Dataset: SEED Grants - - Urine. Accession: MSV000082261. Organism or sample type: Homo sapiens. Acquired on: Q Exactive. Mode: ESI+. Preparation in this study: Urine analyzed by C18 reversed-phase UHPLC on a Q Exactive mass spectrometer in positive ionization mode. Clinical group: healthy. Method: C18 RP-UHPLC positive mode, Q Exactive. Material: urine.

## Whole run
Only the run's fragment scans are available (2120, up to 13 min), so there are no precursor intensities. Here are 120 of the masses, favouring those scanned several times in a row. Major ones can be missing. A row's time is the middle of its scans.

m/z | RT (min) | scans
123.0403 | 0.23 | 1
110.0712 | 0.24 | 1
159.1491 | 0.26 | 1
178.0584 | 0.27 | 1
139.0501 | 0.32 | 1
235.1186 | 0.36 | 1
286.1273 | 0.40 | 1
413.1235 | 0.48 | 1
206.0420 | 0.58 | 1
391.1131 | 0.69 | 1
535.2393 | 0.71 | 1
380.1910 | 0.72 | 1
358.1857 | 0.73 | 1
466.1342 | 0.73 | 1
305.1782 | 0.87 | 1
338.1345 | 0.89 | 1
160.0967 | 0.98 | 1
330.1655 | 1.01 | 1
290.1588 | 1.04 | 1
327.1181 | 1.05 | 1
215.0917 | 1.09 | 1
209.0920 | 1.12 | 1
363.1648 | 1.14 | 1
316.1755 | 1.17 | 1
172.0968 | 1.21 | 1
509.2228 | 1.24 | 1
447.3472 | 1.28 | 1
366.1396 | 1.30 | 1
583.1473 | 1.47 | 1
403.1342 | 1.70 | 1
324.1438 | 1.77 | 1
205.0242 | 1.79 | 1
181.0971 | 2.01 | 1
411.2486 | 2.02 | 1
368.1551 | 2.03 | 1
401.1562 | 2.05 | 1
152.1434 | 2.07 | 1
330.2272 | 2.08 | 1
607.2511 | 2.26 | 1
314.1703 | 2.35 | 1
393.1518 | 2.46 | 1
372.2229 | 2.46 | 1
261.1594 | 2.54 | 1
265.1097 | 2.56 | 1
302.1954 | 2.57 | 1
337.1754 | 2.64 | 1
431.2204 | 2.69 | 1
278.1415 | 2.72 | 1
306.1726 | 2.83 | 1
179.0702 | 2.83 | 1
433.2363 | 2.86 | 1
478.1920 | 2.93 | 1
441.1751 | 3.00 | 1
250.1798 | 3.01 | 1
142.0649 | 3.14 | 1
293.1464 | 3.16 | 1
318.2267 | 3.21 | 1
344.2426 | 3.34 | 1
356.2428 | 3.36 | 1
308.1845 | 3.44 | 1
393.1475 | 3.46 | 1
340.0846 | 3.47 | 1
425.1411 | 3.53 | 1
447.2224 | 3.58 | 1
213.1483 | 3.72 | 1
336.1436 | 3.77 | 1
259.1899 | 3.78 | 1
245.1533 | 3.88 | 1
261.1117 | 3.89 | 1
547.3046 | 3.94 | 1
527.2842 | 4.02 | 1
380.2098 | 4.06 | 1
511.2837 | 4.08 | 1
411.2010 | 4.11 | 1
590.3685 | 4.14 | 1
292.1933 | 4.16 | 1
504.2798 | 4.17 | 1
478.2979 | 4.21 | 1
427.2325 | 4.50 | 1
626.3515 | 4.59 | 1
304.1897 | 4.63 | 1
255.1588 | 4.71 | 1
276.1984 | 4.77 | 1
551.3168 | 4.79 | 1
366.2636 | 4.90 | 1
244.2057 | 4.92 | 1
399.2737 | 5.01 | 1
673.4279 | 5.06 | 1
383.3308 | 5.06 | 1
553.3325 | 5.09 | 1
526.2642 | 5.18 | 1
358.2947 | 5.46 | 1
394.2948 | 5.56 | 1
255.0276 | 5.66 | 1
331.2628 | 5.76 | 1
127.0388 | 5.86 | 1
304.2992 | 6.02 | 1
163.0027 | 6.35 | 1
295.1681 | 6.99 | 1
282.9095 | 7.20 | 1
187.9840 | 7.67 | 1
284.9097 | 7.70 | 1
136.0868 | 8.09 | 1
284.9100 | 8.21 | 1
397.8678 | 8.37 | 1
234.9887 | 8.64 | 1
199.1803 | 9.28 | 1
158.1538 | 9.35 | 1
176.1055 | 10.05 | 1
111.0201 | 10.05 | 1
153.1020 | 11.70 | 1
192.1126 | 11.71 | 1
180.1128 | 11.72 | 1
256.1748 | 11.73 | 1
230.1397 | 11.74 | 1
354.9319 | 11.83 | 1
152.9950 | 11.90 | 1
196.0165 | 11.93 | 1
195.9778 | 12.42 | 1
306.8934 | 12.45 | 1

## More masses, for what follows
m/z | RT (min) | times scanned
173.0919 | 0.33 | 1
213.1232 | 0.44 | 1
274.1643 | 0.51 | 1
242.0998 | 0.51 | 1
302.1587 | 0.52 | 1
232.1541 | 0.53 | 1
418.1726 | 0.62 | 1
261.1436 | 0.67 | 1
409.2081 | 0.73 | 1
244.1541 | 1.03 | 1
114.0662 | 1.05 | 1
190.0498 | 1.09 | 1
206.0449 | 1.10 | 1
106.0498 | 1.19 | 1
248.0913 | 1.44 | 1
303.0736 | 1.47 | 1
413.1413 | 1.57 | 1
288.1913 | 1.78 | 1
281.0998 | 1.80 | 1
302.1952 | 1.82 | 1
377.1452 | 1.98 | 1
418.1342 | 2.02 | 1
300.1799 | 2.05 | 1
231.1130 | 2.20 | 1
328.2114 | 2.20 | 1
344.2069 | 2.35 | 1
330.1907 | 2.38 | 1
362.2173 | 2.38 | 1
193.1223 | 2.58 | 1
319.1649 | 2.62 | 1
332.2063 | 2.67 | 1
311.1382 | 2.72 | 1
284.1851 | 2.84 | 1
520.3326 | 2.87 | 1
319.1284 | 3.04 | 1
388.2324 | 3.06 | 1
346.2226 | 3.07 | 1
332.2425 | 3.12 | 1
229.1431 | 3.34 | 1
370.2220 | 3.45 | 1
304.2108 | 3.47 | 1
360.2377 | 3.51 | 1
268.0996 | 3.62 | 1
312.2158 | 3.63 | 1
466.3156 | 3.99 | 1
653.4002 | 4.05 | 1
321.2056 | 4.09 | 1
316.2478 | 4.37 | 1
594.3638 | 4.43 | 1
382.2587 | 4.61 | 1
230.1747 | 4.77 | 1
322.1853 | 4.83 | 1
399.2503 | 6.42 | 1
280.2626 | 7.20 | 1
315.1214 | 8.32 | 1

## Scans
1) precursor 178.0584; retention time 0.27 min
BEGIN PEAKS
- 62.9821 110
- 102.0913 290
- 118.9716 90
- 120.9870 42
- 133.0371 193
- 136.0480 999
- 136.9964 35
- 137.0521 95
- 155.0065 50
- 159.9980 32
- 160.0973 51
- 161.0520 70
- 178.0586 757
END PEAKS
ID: [M+Na]+ of C6H9N3O2, probably histidine, NC(Cc1c[nH]cn1)C(=O)O.
Candidates for C6H9N3O2 [M+Na]+, with the chance of each:
  histidine, NC(Cc1c[nH]cn1)C(=O)O (79%)
  NC(Cc1cn2n1C2)C(=O)O (3%)
  none of these (18%)
Peaks:
  178.0586 C6H9N3NaO2+ precursor
  136.0480 C4H7N3NaO+
  133.0371 C5H6N2NaO+

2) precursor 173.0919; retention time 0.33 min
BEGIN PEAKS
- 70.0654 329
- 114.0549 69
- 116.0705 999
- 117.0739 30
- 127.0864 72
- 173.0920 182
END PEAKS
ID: [M+H]+ of C7H12N2O3; probably Glycyl-L-proline, NCC(=O)N1CCCC1C(=O)O or a near isomer. Class: Carboxylic acids and derivatives.
Peaks:
  173.0920 C7H13N2O3+ precursor
  127.0864 C6H11N2O+
  116.0705 C5H10NO2+
  114.0549 C5H8NO2+
  70.0654 C4H8N+

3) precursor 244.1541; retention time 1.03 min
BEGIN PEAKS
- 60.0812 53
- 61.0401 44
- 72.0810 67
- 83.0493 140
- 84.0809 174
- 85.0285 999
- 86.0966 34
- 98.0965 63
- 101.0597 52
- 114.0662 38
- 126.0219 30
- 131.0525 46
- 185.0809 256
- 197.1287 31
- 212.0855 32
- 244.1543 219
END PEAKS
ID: CAR 5:1, C12H21NO4, [M+H]+; acylcarnitine by its class-specific fragments. Double-bond position and branching are not determined.
Peaks:
  244.1543 C12H22NO4+ precursor
  185.0809 C9H13O4+
  101.0597 C5H9O2+
  98.0965 C6H12N+
  85.0285 C4H5O2+
  84.0809 C5H10N+
  83.0493 C5H7O+
  72.0810 C4H10N+
  60.0812 C3H10N+

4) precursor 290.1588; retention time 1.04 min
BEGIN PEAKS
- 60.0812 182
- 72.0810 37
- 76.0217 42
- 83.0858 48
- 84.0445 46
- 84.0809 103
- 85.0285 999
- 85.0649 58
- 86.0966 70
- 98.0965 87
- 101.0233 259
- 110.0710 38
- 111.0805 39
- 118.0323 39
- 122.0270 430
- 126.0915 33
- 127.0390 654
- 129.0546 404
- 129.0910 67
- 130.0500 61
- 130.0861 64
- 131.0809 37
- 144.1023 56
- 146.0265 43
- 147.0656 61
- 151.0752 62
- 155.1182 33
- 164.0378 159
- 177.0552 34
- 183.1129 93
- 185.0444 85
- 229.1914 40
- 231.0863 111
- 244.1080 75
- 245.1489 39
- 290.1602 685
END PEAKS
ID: Fragments are those of a acylcarnitine. Mass fits CAR 6:1;O2, C13H23NO6, as [M+H]+.
Peaks:
  290.1602 C13H24NO6+ precursor
  231.0863 C10H15O6+
  151.0752 C9H11O2+
  147.0656 C6H11O4+
  144.1023 C7H14NO2+
  130.0861 C6H12NO2+
  130.0500 C5H8NO3+
  129.0910 C7H13O2+
  129.0546 C6H9O3+
  127.0390 C6H7O3+
  101.0233 C4H5O3+
  98.0965 C6H12N+
  86.0966 C5H12N+
  85.0649 C5H9O+
  85.0285 C4H5O2+
  84.0809 C5H10N+
  84.0445 C4H6NO+
  83.0858 C6H11+
  60.0812 C3H10N+

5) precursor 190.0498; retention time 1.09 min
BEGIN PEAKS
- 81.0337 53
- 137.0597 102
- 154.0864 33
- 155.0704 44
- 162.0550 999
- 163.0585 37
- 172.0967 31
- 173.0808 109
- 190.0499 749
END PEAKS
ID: Tentatively Kynurenic acid, O=C(O)c1cc(=O)c2ccccc2[nH]1 (C10H7NO3, [M+H]+).
Candidates for C10H7NO3 [M+H]+, with the chance of each:
  Kynurenic acid, O=C(O)c1cc(=O)c2ccccc2[nH]1 (62%)
  8-hydroxy-2-quinolinecarboxylic acid, O=C(O)c1ccc2cccc(O)c2n1 (6%)
  none of these (32%)
Peaks:
  190.0499 C10H8NO3+ precursor
  162.0550 C9H8NO2+
  81.0337 C5H5O+

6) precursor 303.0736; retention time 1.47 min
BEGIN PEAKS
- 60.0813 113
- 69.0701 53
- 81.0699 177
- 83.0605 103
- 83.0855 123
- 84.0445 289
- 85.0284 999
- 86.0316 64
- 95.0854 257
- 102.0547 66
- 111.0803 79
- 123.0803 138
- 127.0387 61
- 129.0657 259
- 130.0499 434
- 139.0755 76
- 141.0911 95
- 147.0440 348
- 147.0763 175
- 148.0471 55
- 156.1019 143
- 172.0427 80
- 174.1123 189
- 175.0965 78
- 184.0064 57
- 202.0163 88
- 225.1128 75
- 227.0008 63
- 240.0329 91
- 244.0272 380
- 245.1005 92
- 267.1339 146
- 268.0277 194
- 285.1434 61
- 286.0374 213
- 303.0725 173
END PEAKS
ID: [M+K]+ of C13H16N2O4; a weak lead is Phenylacetylglutamine, NC(=O)CCC(NC(=O)Cc1ccccc1)C(=O)O or something close to it. This ion alone may not settle the call.
Peaks:
  303.0725 C13H16KN2O4+ precursor
  156.1019 C8H14NO2+
  147.0763 C5H11N2O3+
  147.0440 C9H7O2+
  141.0911 C8H13O2+
  139.0755 C8H11O2+
  130.0499 C5H8NO3+
  129.0657 C5H9N2O2+
  127.0387 C6H7O3+
  123.0803 C8H11O+
  111.0803 C7H11O+
  102.0547 C4H8NO2+
  95.0854 C7H11+
  85.0284 C4H5O2+
  84.0445 C4H6NO+
  83.0855 C6H11+
  83.0605 C4H7N2+
  81.0699 C6H9+
  69.0701 C5H9+
  60.0813 C3H10N+

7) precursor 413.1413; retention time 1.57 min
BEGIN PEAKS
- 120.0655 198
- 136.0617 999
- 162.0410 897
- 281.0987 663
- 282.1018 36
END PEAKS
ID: Putatively N6-Threonylcarbamoyladenosine (C15H20N6O8, [M+H]+): CC(O)C(NC(=O)Nc1ncnc2c1ncn2C1OC(CO)C(O)C1O)C(=O)O.
Peaks:
  281.0987 C10H13N6O4+ (piece *n1cnc2c(NC(=O)NC(C(=O)O)C(C)O)ncnc21)
  162.0410 C6H4N5O+
  136.0617 C5H6N5+ protonated adenine
  120.0655 C4H10NO3+ (piece *NC(C(=O)O)C(C)O)

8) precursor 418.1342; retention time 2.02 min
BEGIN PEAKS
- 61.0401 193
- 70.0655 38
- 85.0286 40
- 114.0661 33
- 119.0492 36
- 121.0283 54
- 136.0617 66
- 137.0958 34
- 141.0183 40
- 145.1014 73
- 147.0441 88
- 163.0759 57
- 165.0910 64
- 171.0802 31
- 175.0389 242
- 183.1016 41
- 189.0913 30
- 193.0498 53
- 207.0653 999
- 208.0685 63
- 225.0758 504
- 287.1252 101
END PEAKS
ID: [M+NH4]+ of C17H20O11; a weak lead is Sinapic acid glucuronide, COc1cc(C=CC(=O)O)cc(OC)c1OC1OC(C(=O)O)C(O)C(O)C1O or something close to it.
Candidates for C17H20O11 [M+NH4]+, with the chance of each:
  Sinapic acid glucuronide, COc1cc(C=CC(=O)O)cc(OC)c1OC1OC(C(=O)O)C(O)C(O)C1O (11%)
  none of these (89%)
Peaks:
  225.0758 C11H13O5+
  207.0653 C11H11O4+
  193.0498 C10H9O4+
  183.1016 C10H15O3+
  175.0389 C10H7O3+
  165.0910 C10H13O2+
  163.0759 C10H11O2+
  147.0441 C9H7O2+
  145.1014 C11H13+
  141.0183 C6H5O4+
  121.0283 C7H5O2+

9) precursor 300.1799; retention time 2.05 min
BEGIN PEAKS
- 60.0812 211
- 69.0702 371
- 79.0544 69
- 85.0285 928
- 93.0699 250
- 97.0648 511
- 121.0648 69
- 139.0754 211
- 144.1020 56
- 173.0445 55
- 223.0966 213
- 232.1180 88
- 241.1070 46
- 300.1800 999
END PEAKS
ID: CAR 8:2;O, C15H25NO5, [M+H]+; acylcarnitine by its class-specific fragments.
Peaks:
  300.1800 C15H26NO5+ precursor
  241.1070 C12H17O5+
  232.1180 C10H18NO5+
  223.0966 C12H15O4+
  173.0445 C7H9O5+
  144.1020 C7H14NO2+
  139.0754 C8H11O2+
  121.0648 C8H9O+
  97.0648 C6H9O+
  93.0699 C7H9+
  85.0285 C4H5O2+
  79.0544 C6H7+
  69.0702 C5H9+
  60.0812 C3H10N+

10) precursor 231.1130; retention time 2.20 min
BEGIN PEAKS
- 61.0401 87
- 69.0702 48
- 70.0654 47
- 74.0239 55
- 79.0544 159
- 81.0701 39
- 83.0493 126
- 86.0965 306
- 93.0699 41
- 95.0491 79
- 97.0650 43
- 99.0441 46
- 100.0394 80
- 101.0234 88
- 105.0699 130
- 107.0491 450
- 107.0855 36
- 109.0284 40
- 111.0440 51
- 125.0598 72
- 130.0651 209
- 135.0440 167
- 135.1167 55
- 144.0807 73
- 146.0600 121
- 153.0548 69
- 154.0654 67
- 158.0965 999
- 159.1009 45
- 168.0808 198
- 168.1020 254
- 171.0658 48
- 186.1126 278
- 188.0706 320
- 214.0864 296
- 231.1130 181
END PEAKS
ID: [M+H]+ of C13H14N2O2, probably Tetrahydroharman-3-carboxylic acid, CC1NC(C(=O)O)Cc2c1[nH]c1ccccc21.
Candidates for C13H14N2O2 [M+H]+, with the chance of each:
  Tetrahydroharman-3-carboxylic acid, CC1NC(C(=O)O)Cc2c1[nH]c1ccccc21 (76%)
  none of these (24%)
Peaks:
  231.1130 C13H15N2O2+ precursor
  214.0864 C13H12NO2+
  188.0706 C11H10NO2+
  168.0808 C12H10N+
  158.0965 C11H12N+
  154.0654 C11H8N+
  146.0600 C9H8NO+
  144.0807 C10H10N+
  135.1167 C10H15+
  135.0440 C8H7O2+
  130.0651 C9H8N+ indolylmethyl (quinolinium)
  125.0598 C7H9O2+
  111.0440 C6H7O2+
  107.0491 C7H7O+
  105.0699 C8H9+
  100.0394 C4H6NO2+
  99.0441 C5H7O2+
  97.0650 C6H9O+
  95.0491 C6H7O+
  93.0699 C7H9+
  83.0493 C5H7O+
  79.0544 C6H7+
  74.0239 C2H4NO2+
  70.0654 C4H8N+
  69.0702 C5H9+

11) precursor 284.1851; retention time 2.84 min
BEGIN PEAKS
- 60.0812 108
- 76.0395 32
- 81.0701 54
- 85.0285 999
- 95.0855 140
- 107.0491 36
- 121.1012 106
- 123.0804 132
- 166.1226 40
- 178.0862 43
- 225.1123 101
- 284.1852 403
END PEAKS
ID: Level 3: CAR 8:2 | C15H25NO4 | [M+H]+.
Peaks:
  284.1852 C15H26NO4+ precursor
  225.1123 C12H17O4+
  123.0804 C8H11O+
  121.1012 C9H13+
  95.0855 C7H11+
  85.0285 C4H5O2+
  81.0701 C6H9+
  60.0812 C3H10N+

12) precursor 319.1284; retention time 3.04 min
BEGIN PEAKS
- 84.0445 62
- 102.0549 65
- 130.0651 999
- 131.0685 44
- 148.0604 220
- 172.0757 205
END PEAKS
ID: [M+H]+ of C16H18N2O5, probably 2-[3-(1H-indol-3-yl)propanoylamino]pentanedioic acid, O=C(O)CCC(NC(=O)CCc1c[nH]c2ccccc12)C(=O)O.
Candidates for C16H18N2O5 [M+H]+, with the chance of each:
  2-[3-(1H-indol-3-yl)propanoylamino]pentanedioic acid, O=C(O)CCC(NC(=O)CCc1c[nH]c2ccccc12)C(=O)O (74%)
  2-(3-indol-1-ylpropanoylamino)pentanedioic acid, O=C(O)CCC(NC(=O)CCn1ccc2ccccc21)C(=O)O (4%)
  none of these (22%)
Peaks:
  172.0757 C11H10NO+ (piece *C(=O)CCc1c[nH]c2ccccc12)
  148.0604 C5H10NO4+ (piece *NC(CCC(=O)O)C(=O)O)
  130.0651 C9H8N+ indolylmethyl (quinolinium)
  102.0549 C4H8NO2+
  84.0445 C4H6NO+

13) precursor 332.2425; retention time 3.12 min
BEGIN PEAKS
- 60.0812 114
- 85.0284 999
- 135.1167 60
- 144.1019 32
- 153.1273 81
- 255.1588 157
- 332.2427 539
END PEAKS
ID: CAR 10:0;O, C17H33NO5, [M+H]+; acylcarnitine by its class-specific fragments.
Peaks:
  332.2427 C17H34NO5+ precursor
  255.1588 C14H23O4+
  153.1273 C10H17O+
  135.1167 C10H15+
  85.0284 C4H5O2+
  60.0812 C3H10N+

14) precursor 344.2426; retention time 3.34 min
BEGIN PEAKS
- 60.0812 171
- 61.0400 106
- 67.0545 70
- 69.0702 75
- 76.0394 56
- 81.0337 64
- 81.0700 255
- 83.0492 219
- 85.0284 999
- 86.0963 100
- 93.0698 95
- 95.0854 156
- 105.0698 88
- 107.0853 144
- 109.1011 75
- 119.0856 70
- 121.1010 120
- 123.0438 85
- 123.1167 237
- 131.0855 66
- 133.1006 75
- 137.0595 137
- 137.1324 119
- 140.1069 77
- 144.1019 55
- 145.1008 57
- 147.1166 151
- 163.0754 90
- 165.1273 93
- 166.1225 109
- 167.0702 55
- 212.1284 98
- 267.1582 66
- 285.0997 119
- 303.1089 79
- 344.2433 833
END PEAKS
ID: acylcarnitine; CAR 11:1;O; C18H33NO5; [M+H]+.
Peaks:
  344.2433 C18H34NO5+ precursor
  267.1582 C15H23O4+
  212.1284 C11H18NO3+
  167.0702 C9H11O3+
  166.1225 C10H16NO+
  165.1273 C11H17O+
  163.0754 C10H11O2+
  147.1166 C11H15+
  145.1008 C11H13+
  144.1019 C7H14NO2+
  140.1069 C8H14NO+
  137.1324 C10H17+
  137.0595 C8H9O2+
  133.1006 C10H13+
  131.0855 C10H11+
  123.1167 C9H15+
  123.0438 C7H7O2+
  121.1010 C9H13+
  119.0856 C9H11+
  109.1011 C8H13+
  107.0853 C8H11+
  105.0698 C8H9+
  95.0854 C7H11+
  93.0698 C7H9+
  86.0963 C5H12N+
  85.0284 C4H5O2+
  83.0492 C5H7O+
  81.0700 C6H9+
  81.0337 C5H5O+
  76.0394 C2H6NO2+
  69.0702 C5H9+
  67.0545 C5H7+
  60.0812 C3H10N+

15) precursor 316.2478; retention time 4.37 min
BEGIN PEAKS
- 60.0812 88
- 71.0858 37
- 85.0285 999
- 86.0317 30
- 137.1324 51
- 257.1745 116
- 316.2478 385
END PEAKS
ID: C17H33NO4, seen as [M+H]+: CAR 10:0.
Peaks:
  316.2478 C17H34NO4+ precursor
  257.1745 C14H25O4+
  85.0285 C4H5O2+
  71.0858 C5H11+
  60.0812 C3H10N+

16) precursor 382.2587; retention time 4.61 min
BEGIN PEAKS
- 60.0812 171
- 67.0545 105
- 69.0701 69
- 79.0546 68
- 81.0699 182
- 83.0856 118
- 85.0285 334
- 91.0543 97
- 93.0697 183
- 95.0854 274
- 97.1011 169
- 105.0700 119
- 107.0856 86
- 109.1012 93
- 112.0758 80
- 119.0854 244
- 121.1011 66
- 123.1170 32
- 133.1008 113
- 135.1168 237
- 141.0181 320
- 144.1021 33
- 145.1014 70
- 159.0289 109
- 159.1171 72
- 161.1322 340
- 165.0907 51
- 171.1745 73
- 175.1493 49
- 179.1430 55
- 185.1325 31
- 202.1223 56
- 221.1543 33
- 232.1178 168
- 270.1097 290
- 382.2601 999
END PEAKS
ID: CAR 14:3;O, C21H35NO5, [M+H]+; acylcarnitine by its class-specific fragments.
Peaks:
  382.2601 C21H36NO5+ precursor
  232.1178 C10H18NO5+
  221.1543 C14H21O2+
  202.1223 C13H16NO+
  185.1325 C14H17+
  179.1430 C12H19O+
  171.1745 C11H23O+
  165.0907 C10H13O2+
  161.1322 C12H17+
  159.1171 C12H15+
  159.0289 C6H7O5+
  145.1014 C11H13+
  144.1021 C7H14NO2+
  141.0181 C6H5O4+
  135.1168 C10H15+
  133.1008 C10H13+
  123.1170 C9H15+
  121.1011 C9H13+
  119.0854 C9H11+
  112.0758 C6H10NO+
  109.1012 C8H13+
  107.0856 C8H11+
  105.0700 C8H9+
  97.1011 C7H13+
  95.0854 C7H11+
  93.0697 C7H9+
  91.0543 C7H7+
  85.0285 C4H5O2+
  83.0856 C6H11+
  81.0699 C6H9+
  79.0546 C6H7+
  69.0701 C5H9+
  67.0545 C5H7+
  60.0812 C3H10N+

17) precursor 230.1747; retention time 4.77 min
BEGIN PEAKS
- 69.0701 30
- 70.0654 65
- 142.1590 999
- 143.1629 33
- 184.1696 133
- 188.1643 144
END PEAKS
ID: [M+H]+ of C12H23NO3, probably 2-acetamidodecanoic acid, CCCCCCCCC(NC(C)=O)C(=O)O.
Candidates for C12H23NO3 [M+H]+, with the chance of each:
  2-acetamidodecanoic acid, CCCCCCCCC(NC(C)=O)C(=O)O (74%)
  none of these (26%)
Peaks:
  188.1643 C10H22NO2+
  184.1696 C11H22NO+
  142.1590 C9H20N+
  70.0654 C4H8N+

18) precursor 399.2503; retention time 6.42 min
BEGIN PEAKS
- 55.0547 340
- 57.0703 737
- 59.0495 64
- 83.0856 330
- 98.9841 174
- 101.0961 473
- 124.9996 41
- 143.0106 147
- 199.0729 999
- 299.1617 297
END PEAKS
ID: Best structure, with high confidence: Tri(butoxyethyl)phosphate, CCCCOCCOP(=O)(OCCOCCCC)OCCOCCCC (C18H39O7P, [M+H]+).
Candidates for C18H39O7P [M+H]+, with the chance of each:
  Tri(butoxyethyl)phosphate, CCCCOCCOP(=O)(OCCOCCCC)OCCOCCCC (97%)
  none of these (3%)
Peaks:
  299.1617 C12H28O6P+ (piece *OP(=O)(OCCOCCCC)OCCOCCCC)
  199.0729 C6H16O5P+
  143.0106 C2H8O5P+
  124.9996 C2H6O4P+
  101.0961 C6H13O+ (piece *CCOCCCC)
  98.9841 H4O4P+
  83.0856 C6H11+
  59.0495 C3H7O+
  57.0703 C4H9+ (piece *CCCC)
  55.0547 C4H7+

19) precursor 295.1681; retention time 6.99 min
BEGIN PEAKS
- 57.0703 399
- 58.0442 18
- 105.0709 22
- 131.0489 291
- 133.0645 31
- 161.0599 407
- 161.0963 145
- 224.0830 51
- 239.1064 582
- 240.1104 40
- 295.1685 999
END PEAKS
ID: Tentatively 1-(4-tert-butylphenyl)-3-(4-methoxyphenyl)prop-2-en-1-one, COc1ccc(C=CC(=O)c2ccc(C(C)(C)C)cc2)cc1 (C20H22O2, [M+H]+).
Candidates for C20H22O2 [M+H]+, with the chance of each:
  1-(4-tert-butylphenyl)-3-(4-methoxyphenyl)prop-2-en-1-one, COc1ccc(C=CC(=O)c2ccc(C(C)(C)C)cc2)cc1 (54%)
  1-(4-tert-butylphenyl)-3-(3-methoxyphenyl)prop-2-en-1-one, COc1cccc(C=CC(=O)c2ccc(C(C)(C)C)cc2)c1 (4%)
  none of these (42%)
Peaks:
  295.1685 C20H23O2+ precursor
  239.1064 C16H15O2+
  161.0963 C11H13O+
  161.0599 C10H9O2+
  133.0645 C9H9O+
  131.0489 C9H7O+
  57.0703 C4H9+

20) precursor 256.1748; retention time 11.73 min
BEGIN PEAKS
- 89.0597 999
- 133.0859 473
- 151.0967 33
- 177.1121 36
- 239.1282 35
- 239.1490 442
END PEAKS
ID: Best structure, with high confidence: pentaethylene glycol, OCCOCCOCCOCCOCCO (C10H22O6, [M+NH4]+).
Candidates for C10H22O6 [M+NH4]+, with the chance of each:
  pentaethylene glycol, OCCOCCOCCOCCOCCO (91%)
  none of these (9%)
Peaks:
  239.1490 C10H23O6+
  133.0859 C6H13O3+ (piece *CCOCCOCCO)
  89.0597 C4H9O2+ (piece *CCOCCO)

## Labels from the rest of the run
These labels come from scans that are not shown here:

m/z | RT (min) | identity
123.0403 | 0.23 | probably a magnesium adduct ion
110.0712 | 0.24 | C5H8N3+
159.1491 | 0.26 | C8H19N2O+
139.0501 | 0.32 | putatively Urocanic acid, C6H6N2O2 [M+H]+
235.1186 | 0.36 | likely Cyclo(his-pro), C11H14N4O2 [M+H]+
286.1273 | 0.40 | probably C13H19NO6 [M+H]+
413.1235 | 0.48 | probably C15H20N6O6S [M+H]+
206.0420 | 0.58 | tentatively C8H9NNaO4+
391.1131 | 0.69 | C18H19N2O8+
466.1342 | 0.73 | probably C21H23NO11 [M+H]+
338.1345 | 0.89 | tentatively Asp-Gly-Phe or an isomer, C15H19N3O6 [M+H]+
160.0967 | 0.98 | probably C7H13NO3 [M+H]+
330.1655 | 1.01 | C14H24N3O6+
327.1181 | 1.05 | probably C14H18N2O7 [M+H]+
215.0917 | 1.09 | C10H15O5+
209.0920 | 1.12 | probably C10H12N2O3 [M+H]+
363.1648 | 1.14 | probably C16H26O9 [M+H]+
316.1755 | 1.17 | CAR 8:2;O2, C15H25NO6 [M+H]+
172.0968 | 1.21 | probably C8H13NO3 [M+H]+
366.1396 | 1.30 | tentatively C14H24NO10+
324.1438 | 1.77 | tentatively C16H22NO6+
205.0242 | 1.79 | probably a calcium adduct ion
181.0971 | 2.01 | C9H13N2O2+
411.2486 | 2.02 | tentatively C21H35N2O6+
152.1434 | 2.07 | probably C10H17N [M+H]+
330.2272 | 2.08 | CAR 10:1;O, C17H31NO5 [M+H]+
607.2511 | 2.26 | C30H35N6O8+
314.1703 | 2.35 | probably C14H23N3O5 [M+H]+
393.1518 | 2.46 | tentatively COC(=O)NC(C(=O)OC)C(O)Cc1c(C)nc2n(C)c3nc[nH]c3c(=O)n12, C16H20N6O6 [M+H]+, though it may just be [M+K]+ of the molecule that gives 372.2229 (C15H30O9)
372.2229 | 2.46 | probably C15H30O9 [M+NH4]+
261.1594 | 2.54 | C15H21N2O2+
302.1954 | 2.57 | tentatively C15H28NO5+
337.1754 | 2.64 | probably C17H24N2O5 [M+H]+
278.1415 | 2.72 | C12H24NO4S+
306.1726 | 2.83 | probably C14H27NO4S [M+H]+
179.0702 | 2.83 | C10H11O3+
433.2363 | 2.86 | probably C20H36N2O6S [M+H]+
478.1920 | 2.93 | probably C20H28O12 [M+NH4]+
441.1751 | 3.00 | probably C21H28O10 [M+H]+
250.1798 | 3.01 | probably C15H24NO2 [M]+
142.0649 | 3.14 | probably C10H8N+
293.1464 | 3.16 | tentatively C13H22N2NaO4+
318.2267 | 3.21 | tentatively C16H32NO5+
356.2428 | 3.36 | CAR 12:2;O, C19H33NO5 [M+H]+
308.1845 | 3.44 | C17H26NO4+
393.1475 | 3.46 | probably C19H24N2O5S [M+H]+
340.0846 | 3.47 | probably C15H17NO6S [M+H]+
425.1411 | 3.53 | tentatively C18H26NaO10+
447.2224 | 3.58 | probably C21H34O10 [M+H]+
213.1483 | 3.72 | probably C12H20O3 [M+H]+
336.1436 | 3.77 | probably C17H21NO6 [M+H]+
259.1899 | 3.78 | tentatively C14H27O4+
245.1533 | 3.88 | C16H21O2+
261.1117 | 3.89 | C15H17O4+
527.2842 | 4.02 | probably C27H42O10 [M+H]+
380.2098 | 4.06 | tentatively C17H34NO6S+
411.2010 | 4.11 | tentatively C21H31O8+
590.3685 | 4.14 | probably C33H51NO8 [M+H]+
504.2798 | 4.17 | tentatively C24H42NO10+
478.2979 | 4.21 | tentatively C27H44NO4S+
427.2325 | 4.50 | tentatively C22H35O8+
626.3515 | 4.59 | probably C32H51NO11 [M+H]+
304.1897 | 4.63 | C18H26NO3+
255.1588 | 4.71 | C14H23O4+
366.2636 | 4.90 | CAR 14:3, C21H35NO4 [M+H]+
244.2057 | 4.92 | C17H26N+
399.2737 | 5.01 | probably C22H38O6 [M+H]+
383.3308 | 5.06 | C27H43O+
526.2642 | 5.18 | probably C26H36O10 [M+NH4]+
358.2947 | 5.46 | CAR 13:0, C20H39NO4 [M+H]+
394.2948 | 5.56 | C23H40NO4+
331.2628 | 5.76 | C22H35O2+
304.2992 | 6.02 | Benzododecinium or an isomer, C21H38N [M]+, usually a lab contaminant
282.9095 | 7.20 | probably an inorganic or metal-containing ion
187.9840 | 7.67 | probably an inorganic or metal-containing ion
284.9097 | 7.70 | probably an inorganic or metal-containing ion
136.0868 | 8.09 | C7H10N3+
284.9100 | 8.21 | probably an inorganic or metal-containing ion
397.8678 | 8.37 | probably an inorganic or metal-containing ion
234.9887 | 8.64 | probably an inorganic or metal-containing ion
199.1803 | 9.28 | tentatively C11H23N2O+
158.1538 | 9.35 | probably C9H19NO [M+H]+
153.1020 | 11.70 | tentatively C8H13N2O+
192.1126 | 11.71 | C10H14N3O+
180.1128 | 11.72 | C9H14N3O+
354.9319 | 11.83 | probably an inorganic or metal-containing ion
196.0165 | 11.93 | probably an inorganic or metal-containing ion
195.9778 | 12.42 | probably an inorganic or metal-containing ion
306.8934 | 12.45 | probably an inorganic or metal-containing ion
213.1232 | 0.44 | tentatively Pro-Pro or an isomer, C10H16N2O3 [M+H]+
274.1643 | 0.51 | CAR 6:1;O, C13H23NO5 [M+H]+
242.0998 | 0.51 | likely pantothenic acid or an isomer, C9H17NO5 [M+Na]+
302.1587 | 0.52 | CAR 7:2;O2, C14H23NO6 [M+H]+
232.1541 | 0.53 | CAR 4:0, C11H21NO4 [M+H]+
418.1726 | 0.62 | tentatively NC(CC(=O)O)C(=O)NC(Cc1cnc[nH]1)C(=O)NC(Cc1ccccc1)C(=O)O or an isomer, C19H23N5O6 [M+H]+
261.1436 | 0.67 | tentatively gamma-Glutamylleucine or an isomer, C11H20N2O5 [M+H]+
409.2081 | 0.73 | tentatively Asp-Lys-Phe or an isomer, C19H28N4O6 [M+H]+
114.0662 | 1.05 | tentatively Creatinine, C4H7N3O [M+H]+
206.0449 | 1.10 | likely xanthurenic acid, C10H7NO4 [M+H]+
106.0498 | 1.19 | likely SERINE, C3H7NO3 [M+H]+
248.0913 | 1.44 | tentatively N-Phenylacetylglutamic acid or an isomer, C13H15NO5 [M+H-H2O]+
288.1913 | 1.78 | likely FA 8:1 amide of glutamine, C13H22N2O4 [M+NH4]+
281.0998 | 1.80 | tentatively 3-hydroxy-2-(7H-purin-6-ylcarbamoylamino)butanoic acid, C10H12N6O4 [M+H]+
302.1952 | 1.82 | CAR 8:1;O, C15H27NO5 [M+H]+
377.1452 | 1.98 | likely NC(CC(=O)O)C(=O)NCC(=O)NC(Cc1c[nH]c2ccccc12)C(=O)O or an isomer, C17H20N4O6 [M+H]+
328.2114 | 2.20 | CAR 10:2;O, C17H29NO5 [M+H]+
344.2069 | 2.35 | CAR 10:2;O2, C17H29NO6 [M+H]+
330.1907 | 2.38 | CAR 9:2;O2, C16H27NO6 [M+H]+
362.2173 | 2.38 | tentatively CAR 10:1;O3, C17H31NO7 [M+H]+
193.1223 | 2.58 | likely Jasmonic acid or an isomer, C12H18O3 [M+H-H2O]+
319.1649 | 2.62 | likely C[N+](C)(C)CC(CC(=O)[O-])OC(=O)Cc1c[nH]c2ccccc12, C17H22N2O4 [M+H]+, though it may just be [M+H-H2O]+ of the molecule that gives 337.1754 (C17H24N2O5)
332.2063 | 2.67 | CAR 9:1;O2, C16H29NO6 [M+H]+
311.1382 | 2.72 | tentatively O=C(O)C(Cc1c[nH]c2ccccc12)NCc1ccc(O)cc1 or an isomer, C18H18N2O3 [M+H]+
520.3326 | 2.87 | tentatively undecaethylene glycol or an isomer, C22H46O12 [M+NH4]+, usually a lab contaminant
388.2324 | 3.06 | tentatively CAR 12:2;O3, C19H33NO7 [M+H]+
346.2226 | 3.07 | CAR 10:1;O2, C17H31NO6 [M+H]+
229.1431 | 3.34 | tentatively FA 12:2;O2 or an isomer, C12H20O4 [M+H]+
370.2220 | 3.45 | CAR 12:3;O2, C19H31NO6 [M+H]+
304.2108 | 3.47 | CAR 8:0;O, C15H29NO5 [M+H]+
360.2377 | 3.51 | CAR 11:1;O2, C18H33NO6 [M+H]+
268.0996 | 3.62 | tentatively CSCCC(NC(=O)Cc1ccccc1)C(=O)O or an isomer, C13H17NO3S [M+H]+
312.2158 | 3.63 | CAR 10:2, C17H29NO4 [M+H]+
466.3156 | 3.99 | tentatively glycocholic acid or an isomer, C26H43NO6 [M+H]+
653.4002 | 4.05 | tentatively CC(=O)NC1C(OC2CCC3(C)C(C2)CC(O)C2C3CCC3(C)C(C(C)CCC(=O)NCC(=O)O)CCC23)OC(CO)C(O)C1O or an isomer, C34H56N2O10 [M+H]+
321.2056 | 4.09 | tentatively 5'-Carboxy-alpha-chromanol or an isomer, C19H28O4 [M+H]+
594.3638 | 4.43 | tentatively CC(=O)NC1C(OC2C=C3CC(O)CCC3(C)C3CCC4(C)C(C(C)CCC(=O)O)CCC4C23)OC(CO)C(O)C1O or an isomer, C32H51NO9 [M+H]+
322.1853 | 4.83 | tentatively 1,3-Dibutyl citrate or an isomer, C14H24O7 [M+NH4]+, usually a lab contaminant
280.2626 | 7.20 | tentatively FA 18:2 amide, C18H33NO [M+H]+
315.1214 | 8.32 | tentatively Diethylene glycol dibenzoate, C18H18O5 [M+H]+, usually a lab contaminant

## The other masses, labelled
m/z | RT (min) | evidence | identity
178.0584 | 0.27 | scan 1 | likely histidine, C6H9N3O2 [M+Na]+
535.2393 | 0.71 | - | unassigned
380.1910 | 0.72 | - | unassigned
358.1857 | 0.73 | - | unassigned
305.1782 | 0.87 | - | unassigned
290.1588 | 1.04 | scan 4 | CAR 6:1;O2, C13H23NO6 [M+H]+
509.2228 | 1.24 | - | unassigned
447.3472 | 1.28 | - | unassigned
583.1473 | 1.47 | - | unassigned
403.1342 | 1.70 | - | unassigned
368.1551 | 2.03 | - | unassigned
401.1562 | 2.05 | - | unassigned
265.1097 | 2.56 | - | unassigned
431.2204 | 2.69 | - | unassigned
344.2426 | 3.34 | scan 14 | CAR 11:1;O, C18H33NO5 [M+H]+
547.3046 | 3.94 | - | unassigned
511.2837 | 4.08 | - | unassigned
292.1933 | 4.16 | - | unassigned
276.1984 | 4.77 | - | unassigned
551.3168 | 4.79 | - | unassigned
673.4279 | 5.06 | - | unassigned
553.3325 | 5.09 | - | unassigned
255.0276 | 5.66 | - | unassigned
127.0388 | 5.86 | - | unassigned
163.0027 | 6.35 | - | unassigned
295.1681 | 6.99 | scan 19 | tentatively 1-(4-tert-butylphenyl)-3-(4-methoxyphenyl)prop-2-en-1-one, C20H22O2 [M+H]+
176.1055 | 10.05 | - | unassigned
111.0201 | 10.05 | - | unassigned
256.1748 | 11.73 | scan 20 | pentaethylene glycol, C10H22O6 [M+NH4]+, usually a lab contaminant
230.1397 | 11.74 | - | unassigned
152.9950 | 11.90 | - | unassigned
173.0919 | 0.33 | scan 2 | likely Glycyl-L-proline or an isomer, C7H12N2O3 [M+H]+
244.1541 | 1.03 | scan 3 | CAR 5:1, C12H21NO4 [M+H]+
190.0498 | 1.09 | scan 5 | tentatively Kynurenic acid, C10H7NO3 [M+H]+
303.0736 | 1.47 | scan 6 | tentatively Phenylacetylglutamine or an isomer, C13H16N2O4 [M+K]+
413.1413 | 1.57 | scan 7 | putatively N6-Threonylcarbamoyladenosine, C15H20N6O8 [M+H]+
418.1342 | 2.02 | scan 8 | tentatively Sinapic acid glucuronide or an isomer, C17H20O11 [M+NH4]+
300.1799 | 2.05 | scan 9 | CAR 8:2;O, C15H25NO5 [M+H]+
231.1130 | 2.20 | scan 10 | likely Tetrahydroharman-3-carboxylic acid, C13H14N2O2 [M+H]+
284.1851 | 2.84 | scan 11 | CAR 8:2, C15H25NO4 [M+H]+
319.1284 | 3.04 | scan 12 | likely 2-[3-(1H-indol-3-yl)propanoylamino]pentanedioic acid, C16H18N2O5 [M+H]+
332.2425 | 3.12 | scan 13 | CAR 10:0;O, C17H33NO5 [M+H]+
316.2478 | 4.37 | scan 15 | putatively CAR 10:0, C17H33NO4 [M+H]+
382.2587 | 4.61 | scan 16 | CAR 14:3;O, C21H35NO5 [M+H]+
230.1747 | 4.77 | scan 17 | likely 2-acetamidodecanoic acid, C12H23NO3 [M+H]+
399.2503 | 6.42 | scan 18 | Tri(butoxyethyl)phosphate, C18H39O7P [M+H]+, usually a lab contaminant

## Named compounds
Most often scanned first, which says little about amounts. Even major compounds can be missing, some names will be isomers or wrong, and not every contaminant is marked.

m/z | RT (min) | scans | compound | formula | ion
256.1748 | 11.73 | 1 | pentaethylene glycol, usually a lab contaminant | C10H22O6 | [M+NH4]+
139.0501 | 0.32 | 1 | putatively Urocanic acid | C6H6N2O2 | [M+H]+
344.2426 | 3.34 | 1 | CAR 11:1;O | C18H33NO5 | [M+H]+
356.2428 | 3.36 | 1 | CAR 12:2;O | C19H33NO5 | [M+H]+
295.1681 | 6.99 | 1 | tentatively 1-(4-tert-butylphenyl)-3-(4-methoxyphenyl)prop-2-en-1-one | C20H22O2 | [M+H]+
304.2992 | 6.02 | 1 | Benzododecinium or an isomer, usually a lab contaminant | C21H38N | [M]+
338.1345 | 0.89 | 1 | tentatively Asp-Gly-Phe or an isomer | C15H19N3O6 | [M+H]+
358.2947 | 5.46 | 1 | CAR 13:0 | C20H39NO4 | [M+H]+
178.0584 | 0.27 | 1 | likely histidine | C6H9N3O2 | [M+Na]+
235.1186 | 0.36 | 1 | likely Cyclo(his-pro) | C11H14N4O2 | [M+H]+
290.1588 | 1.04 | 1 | CAR 6:1;O2 | C13H23NO6 | [M+H]+
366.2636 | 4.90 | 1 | CAR 14:3 | C21H35NO4 | [M+H]+
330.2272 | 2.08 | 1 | CAR 10:1;O | C17H31NO5 | [M+H]+
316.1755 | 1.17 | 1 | CAR 8:2;O2 | C15H25NO6 | [M+H]+
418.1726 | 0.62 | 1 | tentatively NC(CC(=O)O)C(=O)NC(Cc1cnc[nH]1)C(=O)NC(Cc1ccccc1)C(=O)O or an isomer | C19H23N5O6 | [M+H]+
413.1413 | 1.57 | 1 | putatively N6-Threonylcarbamoyladenosine | C15H20N6O8 | [M+H]+
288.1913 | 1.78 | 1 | likely FA 8:1 amide of glutamine | C13H22N2O4 | [M+NH4]+
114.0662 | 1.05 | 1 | tentatively Creatinine | C4H7N3O | [M+H]+
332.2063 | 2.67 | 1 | CAR 9:1;O2 | C16H29NO6 | [M+H]+
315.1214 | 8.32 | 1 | tentatively Diethylene glycol dibenzoate, usually a lab contaminant | C18H18O5 | [M+H]+
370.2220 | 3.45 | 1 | CAR 12:3;O2 | C19H31NO6 | [M+H]+
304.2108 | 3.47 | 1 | CAR 8:0;O | C15H29NO5 | [M+H]+
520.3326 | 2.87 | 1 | tentatively undecaethylene glycol or an isomer, usually a lab contaminant | C22H46O12 | [M+NH4]+
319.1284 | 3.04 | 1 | likely 2-[3-(1H-indol-3-yl)propanoylamino]pentanedioic acid | C16H18N2O5 | [M+H]+
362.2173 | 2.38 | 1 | tentatively CAR 10:1;O3 | C17H31NO7 | [M+H]+
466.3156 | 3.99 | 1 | tentatively glycocholic acid or an isomer | C26H43NO6 | [M+H]+
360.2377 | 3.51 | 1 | CAR 11:1;O2 | C18H33NO6 | [M+H]+
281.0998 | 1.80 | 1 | tentatively 3-hydroxy-2-(7H-purin-6-ylcarbamoylamino)butanoic acid | C10H12N6O4 | [M+H]+
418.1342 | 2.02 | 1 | tentatively Sinapic acid glucuronide or an isomer | C17H20O11 | [M+NH4]+
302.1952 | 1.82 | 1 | CAR 8:1;O | C15H27NO5 | [M+H]+
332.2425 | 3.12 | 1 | CAR 10:0;O | C17H33NO5 | [M+H]+
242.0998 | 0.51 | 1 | likely pantothenic acid or an isomer | C9H17NO5 | [M+Na]+
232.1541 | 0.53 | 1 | CAR 4:0 | C11H21NO4 | [M+H]+
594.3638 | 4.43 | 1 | tentatively CC(=O)NC1C(OC2C=C3CC(O)CCC3(C)C3CCC4(C)C(C(C)CCC(=O)O)CCC4C23)OC(CO)C(O)C1O or an isomer | C32H51NO9 | [M+H]+
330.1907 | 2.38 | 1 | CAR 9:2;O2 | C16H27NO6 | [M+H]+
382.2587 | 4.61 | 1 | CAR 14:3;O | C21H35NO5 | [M+H]+
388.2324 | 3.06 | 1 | tentatively CAR 12:2;O3 | C19H33NO7 | [M+H]+
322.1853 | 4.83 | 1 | tentatively 1,3-Dibutyl citrate or an isomer, usually a lab contaminant | C14H24O7 | [M+NH4]+
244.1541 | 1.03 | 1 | CAR 5:1 | C12H21NO4 | [M+H]+
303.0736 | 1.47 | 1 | tentatively Phenylacetylglutamine or an isomer | C13H16N2O4 | [M+K]+
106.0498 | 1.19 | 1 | likely SERINE | C3H7NO3 | [M+H]+
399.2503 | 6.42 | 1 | Tri(butoxyethyl)phosphate, usually a lab contaminant | C18H39O7P | [M+H]+
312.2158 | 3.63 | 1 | CAR 10:2 | C17H29NO4 | [M+H]+
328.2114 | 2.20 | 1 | CAR 10:2;O | C17H29NO5 | [M+H]+
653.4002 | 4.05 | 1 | tentatively CC(=O)NC1C(OC2CCC3(C)C(C2)CC(O)C2C3CCC3(C)C(C(C)CCC(=O)NCC(=O)O)CCC23)OC(CO)C(O)C1O or an isomer | C34H56N2O10 | [M+H]+
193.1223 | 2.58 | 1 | likely Jasmonic acid or an isomer | C12H18O3 | [M+H-H2O]+
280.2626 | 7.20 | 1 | tentatively FA 18:2 amide | C18H33NO | [M+H]+
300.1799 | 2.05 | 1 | CAR 8:2;O | C15H25NO5 | [M+H]+
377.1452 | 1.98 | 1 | likely NC(CC(=O)O)C(=O)NCC(=O)NC(Cc1c[nH]c2ccccc12)C(=O)O or an isomer | C17H20N4O6 | [M+H]+
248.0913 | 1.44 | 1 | tentatively N-Phenylacetylglutamic acid or an isomer | C13H15NO5 | [M+H-H2O]+
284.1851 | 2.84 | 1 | CAR 8:2 | C15H25NO4 | [M+H]+
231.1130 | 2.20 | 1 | likely Tetrahydroharman-3-carboxylic acid | C13H14N2O2 | [M+H]+
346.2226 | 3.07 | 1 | CAR 10:1;O2 | C17H31NO6 | [M+H]+
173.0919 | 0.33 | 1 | likely Glycyl-L-proline or an isomer | C7H12N2O3 | [M+H]+
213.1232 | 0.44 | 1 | tentatively Pro-Pro or an isomer | C10H16N2O3 | [M+H]+
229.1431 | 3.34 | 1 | tentatively FA 12:2;O2 or an isomer | C12H20O4 | [M+H]+
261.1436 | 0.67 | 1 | tentatively gamma-Glutamylleucine or an isomer | C11H20N2O5 | [M+H]+
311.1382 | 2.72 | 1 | tentatively O=C(O)C(Cc1c[nH]c2ccccc12)NCc1ccc(O)cc1 or an isomer | C18H18N2O3 | [M+H]+
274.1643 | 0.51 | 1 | CAR 6:1;O | C13H23NO5 | [M+H]+
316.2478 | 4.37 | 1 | putatively CAR 10:0 | C17H33NO4 | [M+H]+
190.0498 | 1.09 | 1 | tentatively Kynurenic acid | C10H7NO3 | [M+H]+
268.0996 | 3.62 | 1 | tentatively CSCCC(NC(=O)Cc1ccccc1)C(=O)O or an isomer | C13H17NO3S | [M+H]+
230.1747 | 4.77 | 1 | likely 2-acetamidodecanoic acid | C12H23NO3 | [M+H]+
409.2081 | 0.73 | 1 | tentatively Asp-Lys-Phe or an isomer | C19H28N4O6 | [M+H]+
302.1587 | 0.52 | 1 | CAR 7:2;O2 | C14H23NO6 | [M+H]+
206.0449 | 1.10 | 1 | likely xanthurenic acid | C10H7NO4 | [M+H]+
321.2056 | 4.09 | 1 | tentatively 5'-Carboxy-alpha-chromanol or an isomer | C19H28O4 | [M+H]+
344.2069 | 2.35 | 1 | CAR 10:2;O2 | C17H29NO6 | [M+H]+